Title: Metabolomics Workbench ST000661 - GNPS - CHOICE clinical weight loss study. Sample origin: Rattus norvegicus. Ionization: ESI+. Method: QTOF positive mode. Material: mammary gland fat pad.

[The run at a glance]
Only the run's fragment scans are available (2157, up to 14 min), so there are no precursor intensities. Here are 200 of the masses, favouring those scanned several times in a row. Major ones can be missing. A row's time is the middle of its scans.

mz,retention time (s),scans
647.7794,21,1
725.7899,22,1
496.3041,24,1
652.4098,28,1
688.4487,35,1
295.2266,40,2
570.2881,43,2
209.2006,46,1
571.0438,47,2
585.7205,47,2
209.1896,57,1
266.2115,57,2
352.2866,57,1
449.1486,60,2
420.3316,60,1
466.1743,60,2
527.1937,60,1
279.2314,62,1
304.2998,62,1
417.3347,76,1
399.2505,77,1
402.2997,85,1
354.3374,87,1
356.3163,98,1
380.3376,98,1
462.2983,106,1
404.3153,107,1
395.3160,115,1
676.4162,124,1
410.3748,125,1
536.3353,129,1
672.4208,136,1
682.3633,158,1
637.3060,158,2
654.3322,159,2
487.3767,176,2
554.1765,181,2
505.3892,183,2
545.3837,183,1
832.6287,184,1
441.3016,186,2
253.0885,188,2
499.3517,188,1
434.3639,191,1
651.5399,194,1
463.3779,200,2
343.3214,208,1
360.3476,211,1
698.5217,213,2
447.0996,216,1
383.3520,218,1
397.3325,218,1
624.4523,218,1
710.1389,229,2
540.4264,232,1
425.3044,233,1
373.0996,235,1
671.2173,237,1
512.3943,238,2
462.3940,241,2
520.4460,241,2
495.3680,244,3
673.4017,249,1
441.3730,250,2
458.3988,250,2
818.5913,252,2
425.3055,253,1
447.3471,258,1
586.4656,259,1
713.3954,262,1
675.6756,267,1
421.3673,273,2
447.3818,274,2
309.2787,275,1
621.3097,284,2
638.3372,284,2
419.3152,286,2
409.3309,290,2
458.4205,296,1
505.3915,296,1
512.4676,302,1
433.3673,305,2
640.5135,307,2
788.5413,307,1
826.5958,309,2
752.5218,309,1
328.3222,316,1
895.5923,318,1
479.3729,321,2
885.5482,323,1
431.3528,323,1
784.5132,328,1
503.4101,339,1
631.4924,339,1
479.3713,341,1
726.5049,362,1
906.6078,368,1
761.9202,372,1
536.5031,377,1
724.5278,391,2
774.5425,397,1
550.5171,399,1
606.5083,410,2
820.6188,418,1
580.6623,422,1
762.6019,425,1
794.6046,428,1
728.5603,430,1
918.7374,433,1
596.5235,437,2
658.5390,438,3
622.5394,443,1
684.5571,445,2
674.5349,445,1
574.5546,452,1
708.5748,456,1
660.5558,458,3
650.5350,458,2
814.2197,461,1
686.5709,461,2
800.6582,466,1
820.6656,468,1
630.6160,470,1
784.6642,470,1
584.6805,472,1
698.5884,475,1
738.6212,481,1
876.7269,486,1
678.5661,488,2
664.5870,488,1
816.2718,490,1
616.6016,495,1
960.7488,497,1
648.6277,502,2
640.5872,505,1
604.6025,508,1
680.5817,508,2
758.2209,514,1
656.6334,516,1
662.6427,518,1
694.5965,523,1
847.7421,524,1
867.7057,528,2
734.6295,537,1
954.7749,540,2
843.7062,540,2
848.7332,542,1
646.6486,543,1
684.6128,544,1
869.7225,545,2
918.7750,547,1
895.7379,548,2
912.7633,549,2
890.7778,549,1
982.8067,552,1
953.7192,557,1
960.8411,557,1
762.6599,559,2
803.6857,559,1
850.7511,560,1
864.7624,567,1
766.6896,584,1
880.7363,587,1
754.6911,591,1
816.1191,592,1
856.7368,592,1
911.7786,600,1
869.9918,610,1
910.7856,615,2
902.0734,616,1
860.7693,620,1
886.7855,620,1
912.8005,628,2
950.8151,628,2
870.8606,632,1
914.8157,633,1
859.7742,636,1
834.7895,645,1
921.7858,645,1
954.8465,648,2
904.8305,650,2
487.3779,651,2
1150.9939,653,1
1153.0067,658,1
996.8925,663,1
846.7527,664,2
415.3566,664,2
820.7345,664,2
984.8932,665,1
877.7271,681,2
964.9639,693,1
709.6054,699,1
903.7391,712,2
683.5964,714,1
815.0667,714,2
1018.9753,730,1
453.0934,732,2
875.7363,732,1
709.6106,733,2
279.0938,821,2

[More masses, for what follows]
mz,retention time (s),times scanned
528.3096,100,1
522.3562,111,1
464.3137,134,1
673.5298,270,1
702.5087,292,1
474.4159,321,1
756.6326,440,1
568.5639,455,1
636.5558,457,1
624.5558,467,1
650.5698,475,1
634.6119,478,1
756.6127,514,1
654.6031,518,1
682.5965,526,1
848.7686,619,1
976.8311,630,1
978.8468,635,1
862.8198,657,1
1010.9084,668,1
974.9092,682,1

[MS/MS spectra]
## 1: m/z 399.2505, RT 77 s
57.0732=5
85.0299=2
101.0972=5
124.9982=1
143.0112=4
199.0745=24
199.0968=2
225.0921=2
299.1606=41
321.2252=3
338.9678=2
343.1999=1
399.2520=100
[M+H]+, C18H39O7P, CCCCOCCOP(=O)(OCCOCCCC)OCCOCCCC, Tri(butoxyethyl)phosphate [level 2]. Belongs to Organic acids and derivatives / Organic phosphoric acids and derivatives.
Peak formulas, by exact mass:
- 101.0972 C6H13O+ (piece *CCOCCCC)
- 143.0112 C2H8O5P+
- 299.1606 C12H28O6P+ (piece *OP(=O)(OCCOCCCC)OCCOCCCC)
- 399.2520 precursor

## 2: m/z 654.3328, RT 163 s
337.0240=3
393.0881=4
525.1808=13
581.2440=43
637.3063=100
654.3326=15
Tentatively CC(C)(C)c1ccc(OP2(=O)OCC3(CO2)COP(=O)(Oc2ccc(C(C)(C)C)cc2C(C)(C)C)OC3)c(C(C)(C)C)c1 (C33H50O8P2, [M+NH4]+). Estimated probability 0.63.
Peak formulas, by exact mass:
- 525.1808 C25H35O8P2+ (C8H19N lost)
- 581.2440 C29H43O8P2+ (C4H11N lost)
- 637.3063 C33H51O8P2+ (NH3 lost)
- 654.3326 precursor
Chance of each structure for C33H50O8P2 [M+NH4]+:
- CC(C)(C)c1ccc(OP2(=O)OCC3(CO2)COP(=O)(Oc2ccc(C(C)(C)C)cc2C(C)(C)C)OC3)c(C(C)(C)C)c1 0.63
- other 0.37

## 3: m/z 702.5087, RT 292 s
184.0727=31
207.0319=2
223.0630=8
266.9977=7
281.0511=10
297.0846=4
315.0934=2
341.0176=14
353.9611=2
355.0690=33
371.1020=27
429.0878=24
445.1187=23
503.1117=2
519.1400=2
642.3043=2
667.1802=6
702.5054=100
Fragments are those of a phosphatidylcholine. Mass fits PC 30:2, C38H72NO8P, as [M+H]+.
Peak formulas, by exact mass:
- 184.0727 C5H15NO4P+
- 223.0630 C14H9NO2+•
- 702.5054 precursor

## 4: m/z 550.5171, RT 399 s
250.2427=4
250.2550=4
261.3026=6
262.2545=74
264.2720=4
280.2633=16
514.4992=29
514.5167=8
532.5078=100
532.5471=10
Tentatively the lipid Cer 35:2;O2 (C35H67NO3, [M+H]+). Estimated probability 0.60.
Peak formulas, by exact mass:
- 262.2545 C18H32N+
- 280.2633 C18H34NO+
- 514.4992 C35H64NO+ (2 H2O lost)
- 532.5078 C35H66NO2+ (H2O lost)

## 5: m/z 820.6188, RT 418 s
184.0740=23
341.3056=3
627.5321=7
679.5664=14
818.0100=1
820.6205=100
[M+H]+ of PC O-40:6, C48H86NO7P (rule-based lipid annotation).
Peak formulas, by exact mass:
- 184.0740 C5H15NO4P+
- 341.3056 C21H41O3+
- 627.5321 C41H71O4+ (C7H16NO3P lost)
- 820.6205 precursor

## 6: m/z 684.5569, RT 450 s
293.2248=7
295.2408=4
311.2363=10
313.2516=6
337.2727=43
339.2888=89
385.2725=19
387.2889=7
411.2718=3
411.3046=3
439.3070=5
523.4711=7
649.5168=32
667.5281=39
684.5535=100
Level 3: DG 40:7 | C43H70O5 | [M+NH4]+. Only the total of carbons and double bonds is known.
Peak formulas, by exact mass:
- 295.2408 C22H31+
- 311.2363 C22H31O+
- 313.2516 C22H33O+
- 337.2727 C21H37O3+
- 339.2888 C21H39O3+
- 385.2725 C25H37O3+
- 387.2889 C25H39O3+
- 523.4711 C33H63O4+ (C10H11NO lost)
- 649.5168 C43H69O4+ (H2O + NH3 lost)
- 667.5281 C43H71O5+ (NH3 lost)
- 684.5535 precursor

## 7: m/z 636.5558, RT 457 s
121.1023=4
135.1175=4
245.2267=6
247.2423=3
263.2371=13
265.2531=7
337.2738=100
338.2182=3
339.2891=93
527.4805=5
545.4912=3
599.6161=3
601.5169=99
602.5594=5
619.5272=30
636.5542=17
Fragments are those of a diacylglycerol. Mass fits DG 18:1_18:2, C39H70O5, as [M+NH4]+.
Peak formulas, by exact mass:
- 245.2267 C18H29+
- 263.2371 C18H31O+
- 265.2531 C18H33O+
- 337.2738 C21H37O3+
- 339.2891 C21H39O3+
- 527.4805 C36H63O2+
- 601.5169 C39H69O4+ (H2O + NH3 lost)
- 619.5272 C39H71O5+ (NH3 lost)
- 636.5542 precursor

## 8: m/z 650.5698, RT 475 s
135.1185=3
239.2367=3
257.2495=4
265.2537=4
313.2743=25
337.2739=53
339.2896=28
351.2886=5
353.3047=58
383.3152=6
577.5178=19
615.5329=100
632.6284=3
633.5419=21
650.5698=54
[M+NH4]+ of DG 37:3, C40H72O5 (rule-based lipid annotation).
Peak formulas, by exact mass:
- 257.2495 C16H33O2+
- 265.2537 C18H33O+
- 313.2743 C19H37O3+
- 337.2739 C21H37O3+
- 339.2896 C21H39O3+
- 351.2886 C22H39O3+
- 353.3047 C22H41O3+
- 383.3152 C23H43O4+
- 577.5178 C37H69O4+ (C3H7NO lost)
- 615.5329 C40H71O4+ (H2O + NH3 lost)
- 650.5698 precursor

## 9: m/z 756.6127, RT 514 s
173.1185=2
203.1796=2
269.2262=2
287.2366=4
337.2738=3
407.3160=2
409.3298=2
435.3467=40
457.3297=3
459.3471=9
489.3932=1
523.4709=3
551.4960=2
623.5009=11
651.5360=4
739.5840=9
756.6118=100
Lipid: TG 44:6 (C47H78O6, [M+NH4]+). Sum composition; the individual chains are not resolved.
Peak formulas, by exact mass:
- 173.1185 C9H17O3+
- 203.1796 C15H23+
- 269.2262 C20H29+
- 287.2366 C20H31O+
- 337.2738 C21H37O3+
- 407.3160 C25H43O4+
- 409.3298 C25H45O4+
- 435.3467 C27H47O4+
- 457.3297 C29H45O4+
- 459.3471 C29H47O4+
- 523.4709 C33H63O4+
- 623.5009 C41H67O4+ (C6H15NO2 lost)
- 651.5360 C43H71O4+ (C4H11NO2 lost)
- 739.5840 C47H79O6+ (NH3 lost)
- 756.6118 precursor

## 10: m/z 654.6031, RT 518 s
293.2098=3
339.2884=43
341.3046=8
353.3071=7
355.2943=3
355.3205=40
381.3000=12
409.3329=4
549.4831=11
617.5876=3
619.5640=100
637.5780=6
The fragments point to diacylglycerol: DG 18:1_19:0, C40H76O5, [M+NH4]+. Chain lengths come from the fragments; sn-positions and double-bond positions are open.
Peak formulas, by exact mass:
- 339.2884 C21H39O3+
- 341.3046 C21H41O3+
- 353.3071 C22H41O3+
- 355.3205 C22H43O3+
- 619.5640 C40H75O4+ (H2O + NH3 lost)
- 637.5780 C40H77O5+ (NH3 lost)

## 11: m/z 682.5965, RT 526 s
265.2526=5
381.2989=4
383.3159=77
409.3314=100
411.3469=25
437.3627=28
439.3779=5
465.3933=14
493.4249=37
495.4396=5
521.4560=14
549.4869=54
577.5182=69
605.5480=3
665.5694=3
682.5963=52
Lipid: TG 38:1 (C41H76O6, [M+NH4]+).
Peak formulas, by exact mass:
- 265.2526 C18H33O+
- 381.2989 C23H41O4+
- 383.3159 C23H43O4+
- 409.3314 C25H45O4+
- 411.3469 C25H47O4+
- 437.3627 C27H49O4+
- 439.3779 C27H51O4+
- 465.3933 C29H53O4+
- 493.4249 C31H57O4+ (C10H23NO2 lost)
- 495.4396 C31H59O4+ (C10H21NO2 lost)
- 521.4560 C33H61O4+ (C8H19NO2 lost)
- 549.4869 C35H65O4+ (C6H15NO2 lost)
- 577.5182 C37H69O4+ (C4H11NO2 lost)
- 682.5963 precursor

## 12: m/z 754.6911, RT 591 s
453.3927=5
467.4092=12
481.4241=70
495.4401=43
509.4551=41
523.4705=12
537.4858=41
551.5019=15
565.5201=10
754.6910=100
[M+NH4]+ of TG 43:0, C46H88O6 (rule-based lipid annotation).
Peak formulas, by exact mass:
- 453.3927 C28H53O4+
- 467.4092 C29H55O4+
- 481.4241 C30H57O4+
- 495.4401 C31H59O4+
- 509.4551 C32H61O4+
- 523.4705 C33H63O4+
- 537.4858 C34H65O4+
- 551.5019 C35H67O4+
- 565.5201 C36H69O4+ (C10H23NO2 lost)
- 754.6910 precursor

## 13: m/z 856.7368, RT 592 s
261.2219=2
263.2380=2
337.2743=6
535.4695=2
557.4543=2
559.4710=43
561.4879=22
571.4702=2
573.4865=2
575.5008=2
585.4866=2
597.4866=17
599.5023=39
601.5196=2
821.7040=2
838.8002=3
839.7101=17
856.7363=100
Level 3: TG 51:5 | C54H94O6 | [M+NH4]+.
Peak formulas, by exact mass:
- 261.2219 C18H29O+
- 337.2743 C21H37O3+
- 535.4695 C34H63O4+
- 557.4543 C36H61O4+
- 559.4710 C36H63O4+
- 561.4879 C36H65O4+
- 573.4865 C37H65O4+
- 575.5008 C37H67O4+
- 585.4866 C38H65O4+
- 597.4866 C39H65O4+
- 599.5023 C39H67O4+
- 601.5196 C39H69O4+
- 839.7101 C54H95O6+ (NH3 lost)
- 856.7363 precursor

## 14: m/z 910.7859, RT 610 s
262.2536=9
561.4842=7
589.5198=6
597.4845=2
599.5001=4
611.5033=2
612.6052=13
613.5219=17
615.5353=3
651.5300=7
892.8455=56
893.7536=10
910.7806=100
Lipid: TG 55:6 (C58H100O6, [M+NH4]+).
Peak formulas, by exact mass:
- 262.2536 C18H32N+
- 589.5198 C38H69O4+
- 611.5033 C40H67O4+
- 613.5219 C40H69O4+
- 615.5353 C40H71O4+
- 910.7806 precursor

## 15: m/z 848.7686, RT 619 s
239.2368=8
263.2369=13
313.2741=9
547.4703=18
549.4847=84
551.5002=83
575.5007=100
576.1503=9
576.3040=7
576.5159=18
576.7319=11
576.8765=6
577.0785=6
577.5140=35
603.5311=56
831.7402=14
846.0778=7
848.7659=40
Lipid: TG 50:2 (C53H98O6, [M+NH4]+). Only the total of carbons and double bonds is known.
Peak formulas, by exact mass:
- 239.2368 C16H31O+
- 263.2369 C18H31O+
- 313.2741 C19H37O3+
- 547.4703 C35H63O4+
- 575.5007 C37H67O4+
- 576.5159 C37H68O4+•
- 831.7402 C53H99O6+ (NH3 lost)
- 848.7659 precursor

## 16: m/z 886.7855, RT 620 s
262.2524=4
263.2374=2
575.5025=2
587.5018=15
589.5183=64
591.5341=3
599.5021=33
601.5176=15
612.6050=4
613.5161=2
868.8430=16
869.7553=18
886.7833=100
Level 3: TG 53:4 | C56H100O6 | [M+NH4]+. Only the total of carbons and double bonds is known.
Peak formulas, by exact mass:
- 262.2524 C18H32N+
- 587.5018 C38H67O4+
- 589.5183 C38H69O4+
- 591.5341 C38H71O4+
- 599.5021 C39H67O4+
- 601.5176 C39H69O4+
- 869.7553 C56H101O6+ (NH3 lost)
- 886.7833 precursor

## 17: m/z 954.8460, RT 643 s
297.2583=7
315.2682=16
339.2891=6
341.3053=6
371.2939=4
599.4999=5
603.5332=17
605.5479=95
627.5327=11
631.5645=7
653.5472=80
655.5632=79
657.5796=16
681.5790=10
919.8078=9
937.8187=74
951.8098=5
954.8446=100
Lipid: TG 58:5 (C61H108O6, [M+NH4]+). Sum composition; the individual chains are not resolved.
Peak formulas, by exact mass:
- 297.2583 C22H33+
- 315.2682 C22H35O+
- 339.2891 C21H39O3+
- 341.3053 C21H41O3+
- 603.5332 C39H71O4+
- 605.5479 C39H73O4+
- 627.5327 C41H71O4+
- 631.5645 C41H75O4+
- 653.5472 C43H73O4+
- 655.5632 C43H75O4+
- 657.5796 C43H77O4+
- 681.5790 C45H77O4+
- 919.8078 C61H107O5+ (H2O + NH3 lost)
- 937.8187 C61H109O6+ (NH3 lost)
- 954.8446 precursor

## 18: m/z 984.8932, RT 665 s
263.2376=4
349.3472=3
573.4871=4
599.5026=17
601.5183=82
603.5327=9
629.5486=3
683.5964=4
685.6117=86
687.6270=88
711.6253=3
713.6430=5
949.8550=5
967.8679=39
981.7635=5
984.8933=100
Level 3: TG 60:4 | C63H114O6 | [M+NH4]+.
Peak formulas, by exact mass:
- 263.2376 C18H31O+
- 573.4871 C37H65O4+
- 599.5026 C39H67O4+
- 601.5183 C39H69O4+
- 603.5327 C39H71O4+
- 683.5964 C45H79O4+
- 685.6117 C45H81O4+
- 687.6270 C45H83O4+
- 713.6430 C47H85O4+
- 949.8550 C63H113O5+ (H2O + NH3 lost)
- 967.8679 C63H115O6+ (NH3 lost)
- 984.8933 precursor

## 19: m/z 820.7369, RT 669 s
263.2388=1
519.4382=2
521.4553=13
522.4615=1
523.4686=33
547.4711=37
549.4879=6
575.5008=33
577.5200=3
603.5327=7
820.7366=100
triacylglycerol; TG 48:2; C51H94O6; [M+NH4]+.
Peak formulas, by exact mass:
- 519.4382 C33H59O4+
- 521.4553 C33H61O4+
- 547.4711 C35H63O4+
- 549.4879 C35H65O4+
- 575.5008 C37H67O4+
- 577.5200 C37H69O4+
- 603.5327 C39H71O4+
- 820.7366 precursor

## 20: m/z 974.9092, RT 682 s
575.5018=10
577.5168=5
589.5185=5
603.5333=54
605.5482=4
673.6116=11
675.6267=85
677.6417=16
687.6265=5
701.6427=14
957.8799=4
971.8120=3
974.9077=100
triacylglycerol; TG 59:2; C62H116O6; [M+NH4]+.
Peak formulas, by exact mass:
- 575.5018 C37H67O4+
- 577.5168 C37H69O4+
- 589.5185 C38H69O4+
- 603.5333 C39H71O4+
- 605.5482 C39H73O4+
- 673.6116 C44H81O4+
- 675.6267 C44H83O4+
- 677.6417 C44H85O4+
- 687.6265 C45H83O4+
- 701.6427 C46H85O4+
- 957.8799 C62H117O6+ (NH3 lost)
- 974.9077 precursor

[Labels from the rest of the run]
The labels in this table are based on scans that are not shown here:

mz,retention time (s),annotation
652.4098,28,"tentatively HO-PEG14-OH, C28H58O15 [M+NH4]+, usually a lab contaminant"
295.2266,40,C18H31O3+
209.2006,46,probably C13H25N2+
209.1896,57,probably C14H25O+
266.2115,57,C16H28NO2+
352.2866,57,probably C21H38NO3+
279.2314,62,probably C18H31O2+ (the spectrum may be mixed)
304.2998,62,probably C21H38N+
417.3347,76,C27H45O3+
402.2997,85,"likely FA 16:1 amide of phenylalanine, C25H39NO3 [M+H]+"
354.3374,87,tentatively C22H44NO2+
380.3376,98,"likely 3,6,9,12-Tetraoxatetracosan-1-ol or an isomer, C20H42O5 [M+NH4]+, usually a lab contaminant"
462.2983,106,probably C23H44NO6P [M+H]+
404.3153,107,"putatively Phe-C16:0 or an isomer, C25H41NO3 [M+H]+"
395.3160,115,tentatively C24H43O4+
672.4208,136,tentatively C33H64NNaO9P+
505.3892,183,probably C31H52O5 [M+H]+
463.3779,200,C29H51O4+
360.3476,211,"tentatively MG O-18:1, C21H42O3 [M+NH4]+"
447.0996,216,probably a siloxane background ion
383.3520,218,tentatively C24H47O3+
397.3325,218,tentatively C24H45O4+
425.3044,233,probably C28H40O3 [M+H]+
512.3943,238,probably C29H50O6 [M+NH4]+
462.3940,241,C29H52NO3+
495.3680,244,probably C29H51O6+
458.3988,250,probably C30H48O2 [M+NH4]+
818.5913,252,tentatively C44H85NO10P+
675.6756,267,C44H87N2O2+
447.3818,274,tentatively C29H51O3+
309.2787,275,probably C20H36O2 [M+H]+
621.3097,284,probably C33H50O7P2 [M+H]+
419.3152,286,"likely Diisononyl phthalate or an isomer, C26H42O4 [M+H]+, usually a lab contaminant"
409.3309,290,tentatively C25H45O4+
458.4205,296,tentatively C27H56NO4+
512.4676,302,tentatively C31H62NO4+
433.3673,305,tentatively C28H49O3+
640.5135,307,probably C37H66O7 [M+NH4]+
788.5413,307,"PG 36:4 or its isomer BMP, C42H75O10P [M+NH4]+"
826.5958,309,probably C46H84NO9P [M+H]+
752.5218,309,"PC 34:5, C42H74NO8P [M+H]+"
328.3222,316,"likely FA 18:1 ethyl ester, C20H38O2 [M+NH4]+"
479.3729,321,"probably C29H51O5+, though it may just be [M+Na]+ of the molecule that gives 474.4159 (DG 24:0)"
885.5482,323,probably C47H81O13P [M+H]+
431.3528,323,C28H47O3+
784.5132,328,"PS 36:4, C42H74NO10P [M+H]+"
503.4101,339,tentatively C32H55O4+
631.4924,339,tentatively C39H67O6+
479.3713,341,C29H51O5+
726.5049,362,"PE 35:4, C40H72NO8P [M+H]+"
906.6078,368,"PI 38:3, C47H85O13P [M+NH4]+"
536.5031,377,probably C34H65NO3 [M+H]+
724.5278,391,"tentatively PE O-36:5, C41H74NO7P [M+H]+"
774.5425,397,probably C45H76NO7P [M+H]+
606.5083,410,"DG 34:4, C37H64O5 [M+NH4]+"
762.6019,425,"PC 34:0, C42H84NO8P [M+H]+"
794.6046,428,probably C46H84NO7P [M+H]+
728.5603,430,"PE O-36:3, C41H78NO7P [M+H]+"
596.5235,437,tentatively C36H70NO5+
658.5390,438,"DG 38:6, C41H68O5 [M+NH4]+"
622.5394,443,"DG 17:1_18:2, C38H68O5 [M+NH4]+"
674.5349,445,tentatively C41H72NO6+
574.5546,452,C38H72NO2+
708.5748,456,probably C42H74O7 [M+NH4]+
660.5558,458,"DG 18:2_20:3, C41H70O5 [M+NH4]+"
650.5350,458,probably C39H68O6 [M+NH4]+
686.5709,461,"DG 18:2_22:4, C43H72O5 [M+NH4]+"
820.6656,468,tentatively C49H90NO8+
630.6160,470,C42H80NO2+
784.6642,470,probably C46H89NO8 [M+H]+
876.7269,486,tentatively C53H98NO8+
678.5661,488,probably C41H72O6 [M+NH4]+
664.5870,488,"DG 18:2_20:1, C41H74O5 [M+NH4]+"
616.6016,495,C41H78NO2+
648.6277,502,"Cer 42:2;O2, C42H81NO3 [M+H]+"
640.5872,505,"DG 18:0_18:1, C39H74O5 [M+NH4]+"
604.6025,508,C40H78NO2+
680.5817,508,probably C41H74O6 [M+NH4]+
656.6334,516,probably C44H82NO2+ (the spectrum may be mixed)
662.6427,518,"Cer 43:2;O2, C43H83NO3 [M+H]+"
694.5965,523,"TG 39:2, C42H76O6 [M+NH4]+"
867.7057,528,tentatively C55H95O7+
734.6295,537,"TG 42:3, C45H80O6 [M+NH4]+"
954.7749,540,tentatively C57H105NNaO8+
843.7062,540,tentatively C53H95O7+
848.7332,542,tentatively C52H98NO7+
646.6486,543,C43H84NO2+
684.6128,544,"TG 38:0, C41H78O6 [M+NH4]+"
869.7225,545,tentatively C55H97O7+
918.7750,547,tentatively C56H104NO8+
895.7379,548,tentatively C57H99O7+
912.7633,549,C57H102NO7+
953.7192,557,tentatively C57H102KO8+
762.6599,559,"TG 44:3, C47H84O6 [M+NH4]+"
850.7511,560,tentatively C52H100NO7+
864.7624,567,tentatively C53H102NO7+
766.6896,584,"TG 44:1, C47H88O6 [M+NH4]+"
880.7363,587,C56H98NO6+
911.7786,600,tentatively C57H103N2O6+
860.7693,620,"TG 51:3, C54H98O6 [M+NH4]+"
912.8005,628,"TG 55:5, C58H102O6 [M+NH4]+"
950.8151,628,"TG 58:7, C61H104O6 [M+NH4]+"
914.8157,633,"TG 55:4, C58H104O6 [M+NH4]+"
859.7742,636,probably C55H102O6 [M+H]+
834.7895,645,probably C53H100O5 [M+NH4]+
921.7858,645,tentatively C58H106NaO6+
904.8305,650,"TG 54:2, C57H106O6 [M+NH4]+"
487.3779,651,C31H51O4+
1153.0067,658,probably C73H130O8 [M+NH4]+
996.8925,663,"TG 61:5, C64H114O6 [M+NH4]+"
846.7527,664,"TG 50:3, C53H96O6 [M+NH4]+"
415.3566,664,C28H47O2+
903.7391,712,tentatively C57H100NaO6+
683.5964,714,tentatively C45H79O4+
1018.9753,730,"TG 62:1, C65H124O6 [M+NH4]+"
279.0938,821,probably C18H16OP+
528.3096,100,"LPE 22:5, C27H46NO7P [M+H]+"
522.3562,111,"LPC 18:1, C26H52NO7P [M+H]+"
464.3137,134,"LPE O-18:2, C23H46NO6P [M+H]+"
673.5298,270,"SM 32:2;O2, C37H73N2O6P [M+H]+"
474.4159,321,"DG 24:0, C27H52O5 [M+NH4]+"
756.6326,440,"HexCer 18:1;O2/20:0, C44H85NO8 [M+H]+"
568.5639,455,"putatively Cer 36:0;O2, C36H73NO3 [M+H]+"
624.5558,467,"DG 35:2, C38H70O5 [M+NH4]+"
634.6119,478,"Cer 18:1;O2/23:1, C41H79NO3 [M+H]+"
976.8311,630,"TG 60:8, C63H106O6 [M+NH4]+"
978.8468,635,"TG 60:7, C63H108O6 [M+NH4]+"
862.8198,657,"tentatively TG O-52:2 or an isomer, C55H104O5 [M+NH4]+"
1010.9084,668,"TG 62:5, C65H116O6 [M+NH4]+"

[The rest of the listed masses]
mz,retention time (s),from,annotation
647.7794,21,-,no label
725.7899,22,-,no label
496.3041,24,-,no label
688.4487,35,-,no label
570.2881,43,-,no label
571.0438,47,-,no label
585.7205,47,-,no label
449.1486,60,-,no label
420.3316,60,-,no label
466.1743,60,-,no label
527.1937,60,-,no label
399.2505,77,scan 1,"putatively Tri(butoxyethyl)phosphate, C18H39O7P [M+H]+, usually a lab contaminant"
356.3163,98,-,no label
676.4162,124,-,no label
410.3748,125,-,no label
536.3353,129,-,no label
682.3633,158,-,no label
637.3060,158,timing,"probably [M+H]+ of the molecule that gives 654.3322 (C33H50O8P2), usually a lab contaminant"
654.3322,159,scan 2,"tentatively CC(C)(C)c1ccc(OP2(=O)OCC3(CO2)COP(=O)(Oc2ccc(C(C)(C)C)cc2C(C)(C)C)OC3)c(C(C)(C)C)c1, C33H50O8P2 [M+NH4]+, usually a lab contaminant"
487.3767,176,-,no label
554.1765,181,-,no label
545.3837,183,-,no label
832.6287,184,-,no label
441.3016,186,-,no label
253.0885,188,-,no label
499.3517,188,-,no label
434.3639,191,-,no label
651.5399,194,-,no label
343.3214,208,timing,probably [M+H]+ of the molecule that gives 360.3476 (tentatively MG O-18:1)
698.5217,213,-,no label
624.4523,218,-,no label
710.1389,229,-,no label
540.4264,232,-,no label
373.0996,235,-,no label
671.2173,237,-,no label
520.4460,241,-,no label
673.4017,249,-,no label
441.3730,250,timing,probably [M+H]+ of the molecule that gives 458.3988 (C30H48O2)
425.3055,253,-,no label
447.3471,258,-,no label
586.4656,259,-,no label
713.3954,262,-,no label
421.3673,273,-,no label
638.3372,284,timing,probably [M+NH4]+ of the molecule that gives 621.3097 (C33H50O7P2)
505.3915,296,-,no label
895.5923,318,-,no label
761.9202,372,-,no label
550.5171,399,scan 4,"tentatively Cer 35:2;O2, C35H67NO3 [M+H]+"
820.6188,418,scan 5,"PC O-40:6, C48H86NO7P [M+H]+"
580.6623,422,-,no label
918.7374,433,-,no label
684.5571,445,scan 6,"DG 40:7, C43H70O5 [M+NH4]+"
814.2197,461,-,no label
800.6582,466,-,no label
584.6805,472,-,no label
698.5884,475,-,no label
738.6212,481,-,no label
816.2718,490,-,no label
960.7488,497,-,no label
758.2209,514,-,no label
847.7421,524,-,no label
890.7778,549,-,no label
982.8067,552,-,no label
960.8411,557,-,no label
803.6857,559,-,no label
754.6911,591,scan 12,"TG 43:0, C46H88O6 [M+NH4]+"
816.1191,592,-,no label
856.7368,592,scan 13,"TG 51:5, C54H94O6 [M+NH4]+"
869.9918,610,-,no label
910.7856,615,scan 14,"TG 55:6, C58H100O6 [M+NH4]+"
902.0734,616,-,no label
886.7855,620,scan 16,"TG 53:4, C56H100O6 [M+NH4]+"
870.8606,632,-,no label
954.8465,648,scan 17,"TG 58:5, C61H108O6 [M+NH4]+"
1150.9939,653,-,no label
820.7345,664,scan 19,"TG 48:2, C51H94O6 [M+NH4]+"
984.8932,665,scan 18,"TG 60:4, C63H114O6 [M+NH4]+"
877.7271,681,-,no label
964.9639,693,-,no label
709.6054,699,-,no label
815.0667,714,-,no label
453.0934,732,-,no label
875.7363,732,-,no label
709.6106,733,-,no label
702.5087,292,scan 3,"PC 30:2, C38H72NO8P [M+H]+"
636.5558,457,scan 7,"DG 18:1_18:2, C39H70O5 [M+NH4]+"
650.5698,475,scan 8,"DG 37:3, C40H72O5 [M+NH4]+"
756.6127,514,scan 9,"TG 44:6, C47H78O6 [M+NH4]+"
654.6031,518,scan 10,"DG 18:1_19:0, C40H76O5 [M+NH4]+"
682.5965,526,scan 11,"TG 38:1, C41H76O6 [M+NH4]+"
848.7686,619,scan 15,"TG 50:2, C53H98O6 [M+NH4]+"
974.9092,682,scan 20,"TG 59:2, C62H116O6 [M+NH4]+"

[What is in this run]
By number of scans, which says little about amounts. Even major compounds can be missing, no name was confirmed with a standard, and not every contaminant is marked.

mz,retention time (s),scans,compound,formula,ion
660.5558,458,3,DG 18:2_20:3,C41H70O5,[M+NH4]+
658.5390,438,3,DG 38:6,C41H68O5,[M+NH4]+
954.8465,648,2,TG 58:5,C61H108O6,[M+NH4]+
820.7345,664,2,TG 48:2,C51H94O6,[M+NH4]+
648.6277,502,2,Cer 42:2;O2,C42H81NO3,[M+H]+
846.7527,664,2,TG 50:3,C53H96O6,[M+NH4]+
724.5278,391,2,tentatively PE O-36:5,C41H74NO7P,[M+H]+
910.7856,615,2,TG 55:6,C58H100O6,[M+NH4]+
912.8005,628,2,TG 55:5,C58H102O6,[M+NH4]+
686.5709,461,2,DG 18:2_22:4,C43H72O5,[M+NH4]+
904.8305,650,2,TG 54:2,C57H106O6,[M+NH4]+
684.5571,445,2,DG 40:7,C43H70O5,[M+NH4]+
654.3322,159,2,"tentatively CC(C)(C)c1ccc(OP2(=O)OCC3(CO2)COP(=O)(Oc2ccc(C(C)(C)C)cc2C(C)(C)C)OC3)c(C(C)(C)C)c1, usually a lab contaminant",C33H50O8P2,[M+NH4]+
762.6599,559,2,TG 44:3,C47H84O6,[M+NH4]+
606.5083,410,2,DG 34:4,C37H64O5,[M+NH4]+
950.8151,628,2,TG 58:7,C61H104O6,[M+NH4]+
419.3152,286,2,"likely Diisononyl phthalate or an isomer, usually a lab contaminant",C26H42O4,[M+H]+
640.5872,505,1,DG 18:0_18:1,C39H74O5,[M+NH4]+
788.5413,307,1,PG 36:4 or its isomer BMP,C42H75O10P,[M+NH4]+
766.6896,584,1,TG 44:1,C47H88O6,[M+NH4]+
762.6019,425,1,PC 34:0,C42H84NO8P,[M+H]+
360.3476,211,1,tentatively MG O-18:1,C21H42O3,[M+NH4]+
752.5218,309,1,PC 34:5,C42H74NO8P,[M+H]+
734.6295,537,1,TG 42:3,C45H80O6,[M+NH4]+
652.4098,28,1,"tentatively HO-PEG14-OH, usually a lab contaminant",C28H58O15,[M+NH4]+
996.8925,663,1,TG 61:5,C64H114O6,[M+NH4]+
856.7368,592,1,TG 51:5,C54H94O6,[M+NH4]+
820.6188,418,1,PC O-40:6,C48H86NO7P,[M+H]+
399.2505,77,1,"putatively Tri(butoxyethyl)phosphate, usually a lab contaminant",C18H39O7P,[M+H]+
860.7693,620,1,TG 51:3,C54H98O6,[M+NH4]+
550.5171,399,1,tentatively Cer 35:2;O2,C35H67NO3,[M+H]+
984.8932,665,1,TG 60:4,C63H114O6,[M+NH4]+
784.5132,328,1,PS 36:4,C42H74NO10P,[M+H]+
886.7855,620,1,TG 53:4,C56H100O6,[M+NH4]+
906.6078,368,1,PI 38:3,C47H85O13P,[M+NH4]+
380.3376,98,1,"likely 3,6,9,12-Tetraoxatetracosan-1-ol or an isomer, usually a lab contaminant",C20H42O5,[M+NH4]+
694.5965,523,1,TG 39:2,C42H76O6,[M+NH4]+
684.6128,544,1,TG 38:0,C41H78O6,[M+NH4]+
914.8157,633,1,TG 55:4,C58H104O6,[M+NH4]+
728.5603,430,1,PE O-36:3,C41H78NO7P,[M+H]+
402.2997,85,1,likely FA 16:1 amide of phenylalanine,C25H39NO3,[M+H]+
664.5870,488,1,DG 18:2_20:1,C41H74O5,[M+NH4]+
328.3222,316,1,likely FA 18:1 ethyl ester,C20H38O2,[M+NH4]+
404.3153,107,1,putatively Phe-C16:0 or an isomer,C25H41NO3,[M+H]+
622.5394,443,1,DG 17:1_18:2,C38H68O5,[M+NH4]+
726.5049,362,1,PE 35:4,C40H72NO8P,[M+H]+
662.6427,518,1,Cer 43:2;O2,C43H83NO3,[M+H]+
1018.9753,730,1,TG 62:1,C65H124O6,[M+NH4]+
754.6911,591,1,TG 43:0,C46H88O6,[M+NH4]+
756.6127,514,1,TG 44:6,C47H78O6,[M+NH4]+
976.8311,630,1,TG 60:8,C63H106O6,[M+NH4]+
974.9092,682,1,TG 59:2,C62H116O6,[M+NH4]+
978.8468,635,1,TG 60:7,C63H108O6,[M+NH4]+
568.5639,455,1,putatively Cer 36:0;O2,C36H73NO3,[M+H]+
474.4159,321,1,DG 24:0,C27H52O5,[M+NH4]+
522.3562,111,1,LPC 18:1,C26H52NO7P,[M+H]+
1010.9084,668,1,TG 62:5,C65H116O6,[M+NH4]+
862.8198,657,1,tentatively TG O-52:2 or an isomer,C55H104O5,[M+NH4]+
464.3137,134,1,LPE O-18:2,C23H46NO6P,[M+H]+
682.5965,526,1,TG 38:1,C41H76O6,[M+NH4]+
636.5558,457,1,DG 18:1_18:2,C39H70O5,[M+NH4]+
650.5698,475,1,DG 37:3,C40H72O5,[M+NH4]+
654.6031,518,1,DG 18:1_19:0,C40H76O5,[M+NH4]+
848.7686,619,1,TG 50:2,C53H98O6,[M+NH4]+
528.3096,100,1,LPE 22:5,C27H46NO7P,[M+H]+
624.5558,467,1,DG 35:2,C38H70O5,[M+NH4]+
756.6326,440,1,HexCer 18:1;O2/20:0,C44H85NO8,[M+H]+
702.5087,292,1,PC 30:2,C38H72NO8P,[M+H]+
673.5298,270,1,SM 32:2;O2,C37H73N2O6P,[M+H]+
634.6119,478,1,Cer 18:1;O2/23:1,C41H79NO3,[M+H]+